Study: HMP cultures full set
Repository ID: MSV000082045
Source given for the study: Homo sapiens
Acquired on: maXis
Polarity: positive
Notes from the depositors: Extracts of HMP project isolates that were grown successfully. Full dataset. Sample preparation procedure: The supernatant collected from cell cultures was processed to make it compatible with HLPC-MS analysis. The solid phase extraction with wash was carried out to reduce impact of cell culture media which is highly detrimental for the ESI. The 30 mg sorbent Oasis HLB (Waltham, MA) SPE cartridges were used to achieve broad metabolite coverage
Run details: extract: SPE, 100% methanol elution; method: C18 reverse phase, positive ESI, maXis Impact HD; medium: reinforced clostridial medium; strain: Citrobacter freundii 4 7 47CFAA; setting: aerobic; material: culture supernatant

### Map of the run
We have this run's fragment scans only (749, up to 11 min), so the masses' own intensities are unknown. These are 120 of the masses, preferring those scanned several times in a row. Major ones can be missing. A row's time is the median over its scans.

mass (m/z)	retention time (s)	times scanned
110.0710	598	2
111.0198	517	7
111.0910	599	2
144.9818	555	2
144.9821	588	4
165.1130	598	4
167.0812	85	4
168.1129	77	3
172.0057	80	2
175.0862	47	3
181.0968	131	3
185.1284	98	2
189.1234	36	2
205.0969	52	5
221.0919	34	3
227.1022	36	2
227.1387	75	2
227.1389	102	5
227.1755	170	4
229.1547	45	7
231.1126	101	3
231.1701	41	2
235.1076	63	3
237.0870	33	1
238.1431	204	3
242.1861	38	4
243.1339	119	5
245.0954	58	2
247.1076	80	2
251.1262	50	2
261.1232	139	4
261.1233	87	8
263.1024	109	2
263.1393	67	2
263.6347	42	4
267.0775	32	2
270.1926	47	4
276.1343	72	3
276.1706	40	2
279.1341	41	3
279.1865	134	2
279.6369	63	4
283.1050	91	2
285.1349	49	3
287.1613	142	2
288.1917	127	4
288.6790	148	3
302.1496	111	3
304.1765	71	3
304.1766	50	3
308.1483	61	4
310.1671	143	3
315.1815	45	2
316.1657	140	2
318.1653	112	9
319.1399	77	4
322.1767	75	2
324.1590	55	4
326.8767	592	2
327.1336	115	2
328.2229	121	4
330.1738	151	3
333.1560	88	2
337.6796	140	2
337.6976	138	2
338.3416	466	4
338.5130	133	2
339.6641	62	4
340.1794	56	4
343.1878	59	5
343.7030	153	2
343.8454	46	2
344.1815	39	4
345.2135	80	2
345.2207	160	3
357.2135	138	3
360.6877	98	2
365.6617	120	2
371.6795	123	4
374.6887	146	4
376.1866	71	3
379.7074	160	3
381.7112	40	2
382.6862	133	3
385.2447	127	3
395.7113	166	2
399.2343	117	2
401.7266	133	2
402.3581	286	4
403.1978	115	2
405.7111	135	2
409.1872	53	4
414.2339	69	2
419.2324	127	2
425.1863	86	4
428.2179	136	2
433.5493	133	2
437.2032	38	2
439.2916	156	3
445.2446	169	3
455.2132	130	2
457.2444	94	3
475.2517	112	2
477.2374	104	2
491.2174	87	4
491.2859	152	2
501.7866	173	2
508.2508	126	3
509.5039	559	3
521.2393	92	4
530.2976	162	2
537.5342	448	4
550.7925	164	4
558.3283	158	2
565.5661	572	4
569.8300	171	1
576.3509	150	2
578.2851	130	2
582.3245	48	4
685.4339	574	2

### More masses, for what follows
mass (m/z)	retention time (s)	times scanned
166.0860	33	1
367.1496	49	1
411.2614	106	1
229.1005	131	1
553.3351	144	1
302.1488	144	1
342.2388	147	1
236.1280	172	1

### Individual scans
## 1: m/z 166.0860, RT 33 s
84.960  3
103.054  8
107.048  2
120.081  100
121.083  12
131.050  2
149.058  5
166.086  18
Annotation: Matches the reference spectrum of Phenylalanine. Formula C9H11NO2, ion [M+H]+, structure O=C(O)C(N)Cc1ccccc1.
Peaks: 166.086 C9H12NO2+ (precursor) | 149.058 C9H9O2+ (NH3 lost) | 107.048 C7H7O+ (C2H5NO lost) | 103.054 C8H7+ (CH5NO2 lost)

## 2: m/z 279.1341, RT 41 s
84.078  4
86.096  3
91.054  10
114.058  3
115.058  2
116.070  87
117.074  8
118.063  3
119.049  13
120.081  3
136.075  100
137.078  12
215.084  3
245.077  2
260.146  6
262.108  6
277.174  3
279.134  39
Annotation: [M+H]+ of tyrosyl-proline (C14H18N2O4); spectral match. NC(Cc1ccc(O)cc1)C(=O)N1CCCC1C(=O)O No standard was run, so an isomer is possible.
Peaks: 262.108 C14H16NO4+ (NH3 lost) | 136.075 C8H10NO+ tyrosine immonium | 119.049 C8H7O+ | 116.070 C5H10NO2+ | 91.054 C7H7+ benzyl/tropylium | 86.096 C5H12N+

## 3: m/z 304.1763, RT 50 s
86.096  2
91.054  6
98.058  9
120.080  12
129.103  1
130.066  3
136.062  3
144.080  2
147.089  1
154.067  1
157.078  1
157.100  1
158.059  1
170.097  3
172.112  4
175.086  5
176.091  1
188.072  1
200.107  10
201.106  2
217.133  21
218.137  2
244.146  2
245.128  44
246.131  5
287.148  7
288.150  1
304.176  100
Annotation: [M+H]+ of C15H21N5O2; probably N=C(N)NCCCC1NC(=O)C(Cc2ccccc2)NC1=O or a near isomer. (p = 0.78). Likely class: Carboxylic acids and derivatives.
Peaks: 304.176 C15H22N5O2+ (precursor) | 287.148 C15H19N4O2+ (NH3 lost) | 245.128 C14H17N2O2+ (CH5N3 lost) | 217.133 C13H17N2O+ (C2H5N3O lost) | 200.107 C13H14NO+ | 175.086 C10H11N2O+ | 172.112 C12H14N+ | 136.062 C5H6N5+ | 130.066 C9H8N+ | 91.054 C7H7+

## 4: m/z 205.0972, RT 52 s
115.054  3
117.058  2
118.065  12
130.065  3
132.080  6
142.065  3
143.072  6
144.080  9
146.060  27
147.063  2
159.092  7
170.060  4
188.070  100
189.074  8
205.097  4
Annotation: Neutral formula C11H12N2O2 ([M+H]+); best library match Tryptophan, SMILES NC(Cc1c[nH]c2ccccc12)C(=O)O. The spectrum does not separate it from O=C(O)CNCc1c[nH]c2ccccc12.
Peaks: 205.097 C11H13N2O2+ (precursor) | 188.070 C11H10NO2+ (NH3 lost) | 170.060 C11H8NO+ (H2O + NH3 lost) | 159.092 C10H11N2+ (CH2O2 lost) | 146.060 C9H8NO+ (C2H5NO lost) | 144.080 C10H10N+ (CH3NO2 lost) | 142.065 C10H8N+ (CH5NO2 lost) | 132.080 C9H10N+ (C2H3NO2 lost) | 130.065 C9H8N+ (C2H5NO2 lost) | 118.065 C8H8N+ (C3H5NO2 lost) | 115.054 C9H7+ (C2H6N2O2 lost)

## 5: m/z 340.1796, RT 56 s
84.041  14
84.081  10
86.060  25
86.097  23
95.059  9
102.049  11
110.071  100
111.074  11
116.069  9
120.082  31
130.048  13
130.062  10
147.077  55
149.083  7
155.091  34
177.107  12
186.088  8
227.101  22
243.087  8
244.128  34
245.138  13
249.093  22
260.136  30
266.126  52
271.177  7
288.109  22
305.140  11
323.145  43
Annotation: [M+H]+ of C18H21N5O2; probably Alogliptin, Cn1c(=O)cc(N2CCCC(N)C2)n(Cc2ccccc2C#N)c1=O or a near isomer. A better scan would help confirm this. (p = 0.72).
Candidates for C18H21N5O2 [M+H]+, with the chance of each: 0.42 Alogliptin, Cn1c(=O)cc(N2CCCC(N)C2)n(Cc2ccccc2C#N)c1=O | 0.58 something else
Peaks: 305.140 C18H17N4O+ (H2O + NH3 lost) | 266.126 C16H16N3O+ (C2H6N2O lost) | 245.138 C13H17N4O+ (C5H5NO lost) | 243.087 C12H11N4O2+ (C6H11N lost) | 155.091 C6H11N4O+ | 130.062 C4H8N3O2+ | 116.069 C5H10NO2+ | 110.071 C5H8N3+ | 95.059 C5H7N2+ | 86.097 C5H12N+ | 86.060 C4H8NO+ | 84.081 C5H10N+

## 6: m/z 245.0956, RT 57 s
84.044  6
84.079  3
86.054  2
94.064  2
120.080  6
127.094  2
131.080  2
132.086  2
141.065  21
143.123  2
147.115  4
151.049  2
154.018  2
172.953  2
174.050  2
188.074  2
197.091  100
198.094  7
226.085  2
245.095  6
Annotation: [M+H]+ of C10H16N2O3S; a weak lead is CSCCC1NC(=O)C2CC(O)CN2C1=O or something close to it. (p = 0.58).
Peaks: 245.095 C10H17N2O3S+ (precursor) | 197.091 C9H13N2O3+ (CH4S lost) | 141.065 C6H9N2O2+ | 84.044 C4H6NO+

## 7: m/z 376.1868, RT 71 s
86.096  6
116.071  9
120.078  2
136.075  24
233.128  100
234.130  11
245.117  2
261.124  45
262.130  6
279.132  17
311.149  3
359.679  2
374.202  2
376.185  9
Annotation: [M+H]+ of C19H25N3O5; probably Pro-Tyr-Pro, O=C(NC(Cc1ccc(O)cc1)C(=O)N1CCCC1C(=O)O)C1CCCN1 or a near isomer. (p = 0.72).
Peaks: 376.185 C19H26N3O5+ (precursor) | 279.132 C14H19N2O4+ (C5H7NO lost) | 233.128 C13H17N2O2+ | 136.075 C8H10NO+ | 116.071 C5H10NO2+ | 86.096 C5H12N+

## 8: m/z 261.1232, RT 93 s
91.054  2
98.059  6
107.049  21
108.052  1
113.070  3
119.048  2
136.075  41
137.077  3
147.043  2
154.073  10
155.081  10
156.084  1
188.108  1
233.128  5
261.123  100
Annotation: [M+H]+ of cyclo(tyrosyl-prolyl) (C14H16N2O3); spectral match. C1CC2C(O)=NC(Cc3ccc(O)cc3)C(=O)N2C1.
Peaks: 261.123 C14H17N2O3+ (precursor) | 233.128 C13H17N2O2+ (CO lost) | 155.081 C7H11N2O2+ | 154.073 C7H10N2O2+• | 147.043 C9H7O2+ | 136.075 C8H10NO+ tyrosine immonium | 119.048 C8H7O+ | 113.070 C5H9N2O+ | 107.049 C7H7O+ hydroxybenzyl | 98.059 C5H8NO+ | 91.054 C7H7+ benzyl/tropylium

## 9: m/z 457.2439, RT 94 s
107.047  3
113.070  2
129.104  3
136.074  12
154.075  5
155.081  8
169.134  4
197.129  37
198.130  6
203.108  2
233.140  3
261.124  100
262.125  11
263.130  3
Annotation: [M+H]+ of C24H32N4O5; a weak lead is Mabetailiamide, CC(C)C1NC(=O)C2CCCN2C(=O)C(Cc2ccc(O)cc2)NC(=O)C2CCCN2C1=O or something close to it. (p = 0.58).
Peaks: 261.124 C14H17N2O3+ | 155.081 C7H11N2O2+ | 136.074 C6H8N4+•

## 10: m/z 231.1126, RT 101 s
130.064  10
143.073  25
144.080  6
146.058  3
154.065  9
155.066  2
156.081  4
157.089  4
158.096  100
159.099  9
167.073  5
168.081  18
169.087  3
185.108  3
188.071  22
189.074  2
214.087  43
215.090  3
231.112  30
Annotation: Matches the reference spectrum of Tetrahydroharman-3-carboxylic acid. Formula C13H14N2O2, ion [M+H]+, structure CC1NC(C(=O)O)Cc2c1[nH]c1ccccc21. Regioisomers cannot be ruled out by MS2.
Peaks: 231.112 C13H15N2O2+ (precursor) | 214.087 C13H12NO2+ (NH3 lost) | 188.071 C11H10NO2+ (C2H5N lost) | 185.108 C12H13N2+ (CH2O2 lost) | 168.081 C12H10N+ (CH5NO2 lost) | 158.096 C11H12N+ (C2H3NO2 lost) | 156.081 C11H10N+ (C2H5NO2 lost) | 154.065 C11H8N+ (C2H7NO2 lost) | 144.080 C10H10N+ (C3H5NO2 lost) | 143.073 C10H9N+• | 130.064 C9H8N+ indolylmethyl (quinolinium)

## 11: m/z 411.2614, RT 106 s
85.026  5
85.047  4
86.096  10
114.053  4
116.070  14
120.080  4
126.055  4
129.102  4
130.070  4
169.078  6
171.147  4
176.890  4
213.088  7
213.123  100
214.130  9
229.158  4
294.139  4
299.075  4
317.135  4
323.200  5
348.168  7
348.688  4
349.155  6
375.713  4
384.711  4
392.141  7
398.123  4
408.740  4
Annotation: [M+H]+ of C20H34N4O5; a weak lead is CC(C)C(N)C(=O)NC(C(=O)N1CCCC1C(=O)N1CCCC1C(=O)O)C(C)C or something close to it. A better scan would help confirm this. (p = 0.55).
Peaks: 229.158 C16H21O+ | 213.123 C10H17N2O3+ | 213.088 C9H13N2O4+ | 171.147 C9H19N2O+ | 129.102 C6H13N2O+ | 126.055 C6H8NO2+ | 116.070 C5H10NO2+ | 86.096 C5H12N+

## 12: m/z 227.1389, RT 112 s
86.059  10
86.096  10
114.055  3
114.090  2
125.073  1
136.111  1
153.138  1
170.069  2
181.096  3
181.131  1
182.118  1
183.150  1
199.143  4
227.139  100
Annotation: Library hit: cyclo(L-Leu-L-4-Hyp); C11H18N2O3; [M+H]+; C1C(O)CN2C(=O)C(CC(C)C)NC(=O)C12. Isomers are not excluded.
Peaks: 227.139 C11H19N2O3+ (precursor) | 199.143 C10H19N2O2+ (CO lost) | 153.138 C9H17N2+ (C2H2O3 lost) | 136.111 C9H14N+ (C2H5NO3 lost) | 114.090 C6H12NO+ | 114.055 C5H8NO2+ | 86.096 C5H12N+ | 86.059 C4H8NO+

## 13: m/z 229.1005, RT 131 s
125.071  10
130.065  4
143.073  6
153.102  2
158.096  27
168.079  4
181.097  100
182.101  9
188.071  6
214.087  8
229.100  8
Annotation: [M+H]+ of C10H16N2O2S; a weak lead is cyclo(methionylpropyl), CSCCC1NC(=O)C2CCCN2C1=O or something close to it. (p = 0.64). Likely class: Carboxylic acids and derivatives.
Peaks: 229.100 C10H17N2O2S+ (precursor) | 181.097 C9H13N2O2+ (CH4S lost) | 125.071 C6H9N2O+

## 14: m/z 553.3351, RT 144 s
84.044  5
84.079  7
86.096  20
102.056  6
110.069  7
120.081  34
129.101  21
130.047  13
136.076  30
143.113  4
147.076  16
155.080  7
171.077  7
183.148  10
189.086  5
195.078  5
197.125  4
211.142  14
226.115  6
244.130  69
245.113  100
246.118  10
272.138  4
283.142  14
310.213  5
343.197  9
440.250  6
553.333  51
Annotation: [M+H]+ of C26H44N6O7; a weak lead is CC(C)CC(N)C(=O)N1CCCC1C(=O)NC(C(=O)N1CCCC1C(=O)NC(CCC(N)=O)C(=O)O)C(C)C or something close to it. (p = 0.55).
Peaks: 553.333 C26H45N6O7+ (precursor) | 343.197 C15H27N4O5+ | 272.138 C15H18N3O2+ | 226.115 C5H16N5O5+ | 211.142 C11H19N2O2+ | 197.125 C5H17N4O4+ | 183.148 C10H19N2O+ | 147.076 C5H11N2O3+ | 136.076 C8H10NO+ | 129.101 C6H13N2O+ | 86.096 C5H12N+ | 84.044 C4H6NO+

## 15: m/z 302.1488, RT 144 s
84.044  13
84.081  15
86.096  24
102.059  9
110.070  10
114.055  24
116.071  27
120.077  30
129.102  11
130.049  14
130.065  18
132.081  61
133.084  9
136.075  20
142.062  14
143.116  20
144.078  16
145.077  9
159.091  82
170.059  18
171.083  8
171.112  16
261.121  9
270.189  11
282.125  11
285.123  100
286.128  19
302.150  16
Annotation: [M+H]+ of C16H19N3O3: trp-pro, NC(Cc1c[nH]c2ccccc12)C(=O)N1CCCC1C(=O)O, or an isomer much like it. (p = 0.97).
Peaks: 302.150 C16H20N3O3+ (precursor) | 285.123 C16H17N2O3+ (NH3 lost) | 261.121 C14H17N2O3+ (C2H3N lost) | 171.112 C8H15N2O2+ | 170.059 C11H8NO+ | 159.091 C10H11N2+ | 143.116 C7H15N2O+ | 136.075 C8H10NO+ | 132.081 C9H10N+ | 130.065 C9H8N+ | 130.049 C5H8NO3+ | 129.102 C6H13N2O+ | 116.071 C5H10NO2+ | 114.055 C5H8NO2+ | 86.096 C5H12N+ | 84.081 C5H10N+ | 84.044 C4H6NO+

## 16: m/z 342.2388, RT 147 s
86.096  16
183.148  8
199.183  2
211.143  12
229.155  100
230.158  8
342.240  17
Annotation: Neutral formula C17H31N3O4 ([M+H]+); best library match diprotin A, SMILES CCC(C)C(N)C(=O)N1CCCC1C(=O)NC(C(=O)O)C(C)CC. A positional isomer or stereoisomer could give the same spectrum.
Peaks: 342.240 C17H32N3O4+ (precursor) | 229.155 C11H21N2O3+ | 211.143 C11H19N2O2+ | 183.148 C10H19N2O+ | 86.096 C5H12N+

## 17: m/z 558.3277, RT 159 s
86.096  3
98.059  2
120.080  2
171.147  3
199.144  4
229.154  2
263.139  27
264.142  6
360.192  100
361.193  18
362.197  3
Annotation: [M+H]+ of C29H43N5O6; probably CC(C)C(N)C(=O)NC(C(=O)N1CCCC1C(=O)N1CCCC1C(=O)NC(Cc1ccccc1)C(=O)O)C(C)C or a near isomer. (p = 0.78).
Peaks: 360.192 C19H26N3O4+ | 263.139 C14H19N2O3+

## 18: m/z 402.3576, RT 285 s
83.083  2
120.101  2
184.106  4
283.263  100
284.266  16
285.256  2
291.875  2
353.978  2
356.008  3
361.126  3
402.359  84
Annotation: [M]+ of C23H48NO4; a weak lead is 2-hexadecanoyloxyethyl-bis(2-hydroxyethyl)-methylazanium, CCCCCCCCCCCCCCCC(=O)OCC[N+](C)(CCO)CCO or something close to it. A better scan would help confirm this. (p = 0.64).
Peaks: 402.359 C23H48NO4+ (precursor) | 283.263 C18H35O2+

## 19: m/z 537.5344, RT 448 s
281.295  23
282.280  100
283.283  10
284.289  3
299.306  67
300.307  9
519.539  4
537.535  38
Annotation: [M+H]+ of C34H68N2O2; a weak lead is N-[2-(hexadecanoylamino)ethyl]hexadecanamide, CCCCCCCCCCCCCCCC(=O)NCCNC(=O)CCCCCCCCCCCCCCC or something close to it. (p = 0.66).
Peaks: 537.535 C34H69N2O2+ (precursor) | 299.306 C18H39N2O+ | 282.280 C18H36NO+ | 281.295 C18H37N2+

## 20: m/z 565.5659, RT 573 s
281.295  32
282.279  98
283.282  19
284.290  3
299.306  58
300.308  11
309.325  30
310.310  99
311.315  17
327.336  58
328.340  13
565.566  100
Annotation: [M+H]+ of C36H72N2O2; probably N-[2-(hexadecanoylamino)ethyl]octadecanamide, CCCCCCCCCCCCCCCCCC(=O)NCCNC(=O)CCCCCCCCCCCCCCC or a near isomer. (p = 0.73).
Peaks: 565.566 C36H73N2O2+ (precursor) | 327.336 C20H43N2O+ | 310.310 C20H40NO+ | 309.325 C20H41N2+ | 299.306 C18H39N2O+ | 282.279 C18H36NO+ | 281.295 C18H37N2+

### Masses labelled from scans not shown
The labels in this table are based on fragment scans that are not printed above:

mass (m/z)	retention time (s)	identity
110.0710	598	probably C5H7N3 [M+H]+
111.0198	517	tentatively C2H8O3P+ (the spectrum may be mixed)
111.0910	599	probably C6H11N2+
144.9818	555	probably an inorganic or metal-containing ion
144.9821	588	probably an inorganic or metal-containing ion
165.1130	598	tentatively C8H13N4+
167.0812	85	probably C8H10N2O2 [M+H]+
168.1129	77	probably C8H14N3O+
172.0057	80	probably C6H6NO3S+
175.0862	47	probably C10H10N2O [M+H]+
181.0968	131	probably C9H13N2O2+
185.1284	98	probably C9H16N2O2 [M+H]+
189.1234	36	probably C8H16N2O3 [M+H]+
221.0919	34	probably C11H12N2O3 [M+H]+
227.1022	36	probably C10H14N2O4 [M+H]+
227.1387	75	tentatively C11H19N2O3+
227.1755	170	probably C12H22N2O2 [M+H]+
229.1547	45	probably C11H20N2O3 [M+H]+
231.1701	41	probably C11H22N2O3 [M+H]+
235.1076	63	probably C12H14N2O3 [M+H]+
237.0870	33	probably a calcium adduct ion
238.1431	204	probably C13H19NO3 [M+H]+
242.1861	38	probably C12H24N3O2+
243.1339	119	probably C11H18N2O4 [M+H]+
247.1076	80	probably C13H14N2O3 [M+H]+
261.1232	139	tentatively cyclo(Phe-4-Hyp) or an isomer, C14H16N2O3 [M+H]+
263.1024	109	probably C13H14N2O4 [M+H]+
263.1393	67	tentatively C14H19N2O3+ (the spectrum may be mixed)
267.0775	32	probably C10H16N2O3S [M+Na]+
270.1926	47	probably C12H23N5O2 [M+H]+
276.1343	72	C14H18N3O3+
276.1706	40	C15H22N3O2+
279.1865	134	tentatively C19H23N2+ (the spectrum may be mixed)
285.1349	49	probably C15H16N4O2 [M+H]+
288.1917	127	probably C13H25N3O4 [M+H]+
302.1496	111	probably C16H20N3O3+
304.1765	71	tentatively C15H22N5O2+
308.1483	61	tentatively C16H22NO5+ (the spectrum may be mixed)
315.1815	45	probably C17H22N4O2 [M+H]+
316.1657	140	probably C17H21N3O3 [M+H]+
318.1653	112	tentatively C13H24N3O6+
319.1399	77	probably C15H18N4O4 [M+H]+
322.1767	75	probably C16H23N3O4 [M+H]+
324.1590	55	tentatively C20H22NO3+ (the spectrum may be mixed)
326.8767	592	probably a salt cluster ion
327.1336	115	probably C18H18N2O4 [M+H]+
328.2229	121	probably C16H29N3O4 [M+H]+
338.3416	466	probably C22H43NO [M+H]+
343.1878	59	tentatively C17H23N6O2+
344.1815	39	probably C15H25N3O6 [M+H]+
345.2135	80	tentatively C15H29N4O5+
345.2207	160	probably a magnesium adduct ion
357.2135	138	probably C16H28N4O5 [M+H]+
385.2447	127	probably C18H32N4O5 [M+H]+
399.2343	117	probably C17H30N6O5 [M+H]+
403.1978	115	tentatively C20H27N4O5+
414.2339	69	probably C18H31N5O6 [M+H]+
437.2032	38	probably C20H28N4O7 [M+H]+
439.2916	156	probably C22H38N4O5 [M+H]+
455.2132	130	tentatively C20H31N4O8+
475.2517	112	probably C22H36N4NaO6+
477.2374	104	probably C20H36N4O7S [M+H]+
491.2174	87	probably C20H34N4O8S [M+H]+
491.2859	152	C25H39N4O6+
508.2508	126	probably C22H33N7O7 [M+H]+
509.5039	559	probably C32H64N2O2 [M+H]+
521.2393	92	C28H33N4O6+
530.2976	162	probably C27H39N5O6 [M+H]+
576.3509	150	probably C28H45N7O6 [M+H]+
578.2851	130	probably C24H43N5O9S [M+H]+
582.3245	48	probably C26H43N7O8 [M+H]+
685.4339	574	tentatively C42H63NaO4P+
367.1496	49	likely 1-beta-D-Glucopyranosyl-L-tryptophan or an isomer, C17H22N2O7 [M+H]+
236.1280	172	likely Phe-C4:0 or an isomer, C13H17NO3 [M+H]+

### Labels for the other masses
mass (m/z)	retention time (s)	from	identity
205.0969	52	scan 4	putatively Tryptophan or an isomer, C11H12N2O2 [M+H]+
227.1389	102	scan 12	putatively cyclo(L-Leu-L-4-Hyp) or an isomer, C11H18N2O3 [M+H]+
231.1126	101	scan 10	putatively Tetrahydroharman-3-carboxylic acid, C13H14N2O2 [M+H]+
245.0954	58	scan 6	tentatively CSCCC1NC(=O)C2CC(O)CN2C1=O or an isomer, C10H16N2O3S [M+H]+
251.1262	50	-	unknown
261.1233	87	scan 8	putatively cyclo(tyrosyl-prolyl), C14H16N2O3 [M+H]+
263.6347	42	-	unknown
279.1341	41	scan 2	putatively tyrosyl-proline, C14H18N2O4 [M+H]+
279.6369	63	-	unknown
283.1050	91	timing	probably [M+Na]+ of the molecule that gives 261.1233 (putatively cyclo(tyrosyl-prolyl))
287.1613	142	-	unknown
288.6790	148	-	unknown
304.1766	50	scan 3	likely N=C(N)NCCCC1NC(=O)C(Cc2ccccc2)NC1=O or an isomer, C15H21N5O2 [M+H]+
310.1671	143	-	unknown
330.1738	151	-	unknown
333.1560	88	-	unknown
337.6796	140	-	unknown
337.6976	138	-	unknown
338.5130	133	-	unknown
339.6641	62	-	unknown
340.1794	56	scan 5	likely Alogliptin or an isomer, C18H21N5O2 [M+H]+
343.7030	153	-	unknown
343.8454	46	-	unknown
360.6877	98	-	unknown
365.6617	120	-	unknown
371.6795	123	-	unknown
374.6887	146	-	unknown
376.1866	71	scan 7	likely Pro-Tyr-Pro or an isomer, C19H25N3O5 [M+H]+
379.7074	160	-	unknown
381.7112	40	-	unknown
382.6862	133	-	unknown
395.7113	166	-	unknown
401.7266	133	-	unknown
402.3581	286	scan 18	tentatively 2-hexadecanoyloxyethyl-bis(2-hydroxyethyl)-methylazanium or an isomer, C23H48NO4 [M]+, usually a lab contaminant
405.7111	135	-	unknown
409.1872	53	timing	probably [2M+H]+ of the molecule that gives 205.0969 (putatively Tryptophan or an isomer)
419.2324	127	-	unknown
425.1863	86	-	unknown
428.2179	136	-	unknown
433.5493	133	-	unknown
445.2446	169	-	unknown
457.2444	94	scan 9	tentatively Mabetailiamide or an isomer, C24H32N4O5 [M+H]+
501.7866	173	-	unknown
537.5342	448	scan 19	tentatively N-[2-(hexadecanoylamino)ethyl]hexadecanamide or an isomer, C34H68N2O2 [M+H]+, usually a lab contaminant
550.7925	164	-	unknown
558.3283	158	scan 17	likely CC(C)C(N)C(=O)NC(C(=O)N1CCCC1C(=O)N1CCCC1C(=O)NC(Cc1ccccc1)C(=O)O)C(C)C or an isomer, C29H43N5O6 [M+H]+
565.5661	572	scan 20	likely N-[2-(hexadecanoylamino)ethyl]octadecanamide or an isomer, C36H72N2O2 [M+H]+, usually a lab contaminant
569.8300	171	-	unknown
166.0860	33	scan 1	putatively Phenylalanine, C9H11NO2 [M+H]+
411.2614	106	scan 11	tentatively CC(C)C(N)C(=O)NC(C(=O)N1CCCC1C(=O)N1CCCC1C(=O)O)C(C)C or an isomer, C20H34N4O5 [M+H]+
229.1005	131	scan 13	tentatively cyclo(methionylpropyl) or an isomer, C10H16N2O2S [M+H]+
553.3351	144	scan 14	tentatively CC(C)CC(N)C(=O)N1CCCC1C(=O)NC(C(=O)N1CCCC1C(=O)NC(CCC(N)=O)C(=O)O)C(C)C or an isomer, C26H44N6O7 [M+H]+
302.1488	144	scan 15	trp-pro or an isomer, C16H19N3O3 [M+H]+
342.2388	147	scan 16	putatively diprotin A or an isomer, C17H31N3O4 [M+H]+

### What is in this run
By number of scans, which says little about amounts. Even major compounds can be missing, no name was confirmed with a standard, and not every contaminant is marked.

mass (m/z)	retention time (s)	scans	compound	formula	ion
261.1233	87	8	putatively cyclo(tyrosyl-prolyl)	C14H16N2O3	[M+H]+
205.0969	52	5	putatively Tryptophan or an isomer	C11H12N2O2	[M+H]+
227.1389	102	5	putatively cyclo(L-Leu-L-4-Hyp) or an isomer	C11H18N2O3	[M+H]+
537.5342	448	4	tentatively N-[2-(hexadecanoylamino)ethyl]hexadecanamide or an isomer, usually a lab contaminant	C34H68N2O2	[M+H]+
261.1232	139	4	tentatively cyclo(Phe-4-Hyp) or an isomer	C14H16N2O3	[M+H]+
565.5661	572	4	likely N-[2-(hexadecanoylamino)ethyl]octadecanamide or an isomer, usually a lab contaminant	C36H72N2O2	[M+H]+
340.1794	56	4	likely Alogliptin or an isomer	C18H21N5O2	[M+H]+
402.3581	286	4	tentatively 2-hexadecanoyloxyethyl-bis(2-hydroxyethyl)-methylazanium or an isomer, usually a lab contaminant	C23H48NO4	[M]+
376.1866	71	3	likely Pro-Tyr-Pro or an isomer	C19H25N3O5	[M+H]+
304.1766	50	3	likely N=C(N)NCCCC1NC(=O)C(Cc2ccccc2)NC1=O or an isomer	C15H21N5O2	[M+H]+
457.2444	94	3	tentatively Mabetailiamide or an isomer	C24H32N4O5	[M+H]+
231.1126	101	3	putatively Tetrahydroharman-3-carboxylic acid	C13H14N2O2	[M+H]+
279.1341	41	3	putatively tyrosyl-proline	C14H18N2O4	[M+H]+
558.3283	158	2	likely CC(C)C(N)C(=O)NC(C(=O)N1CCCC1C(=O)N1CCCC1C(=O)NC(Cc1ccccc1)C(=O)O)C(C)C or an isomer	C29H43N5O6	[M+H]+
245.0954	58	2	tentatively CSCCC1NC(=O)C2CC(O)CN2C1=O or an isomer	C10H16N2O3S	[M+H]+
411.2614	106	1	tentatively CC(C)C(N)C(=O)NC(C(=O)N1CCCC1C(=O)N1CCCC1C(=O)O)C(C)C or an isomer	C20H34N4O5	[M+H]+
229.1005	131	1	tentatively cyclo(methionylpropyl) or an isomer	C10H16N2O2S	[M+H]+
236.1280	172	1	likely Phe-C4:0 or an isomer	C13H17NO3	[M+H]+
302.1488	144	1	trp-pro or an isomer	C16H19N3O3	[M+H]+
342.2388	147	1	putatively diprotin A or an isomer	C17H31N3O4	[M+H]+
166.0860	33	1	putatively Phenylalanine	C9H11NO2	[M+H]+
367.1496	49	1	likely 1-beta-D-Glucopyranosyl-L-tryptophan or an isomer	C17H22N2O7	[M+H]+
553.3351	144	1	tentatively CC(C)CC(N)C(=O)N1CCCC1C(=O)NC(C(=O)N1CCCC1C(=O)NC(CCC(N)=O)C(=O)O)C(C)C or an isomer	C26H44N6O7	[M+H]+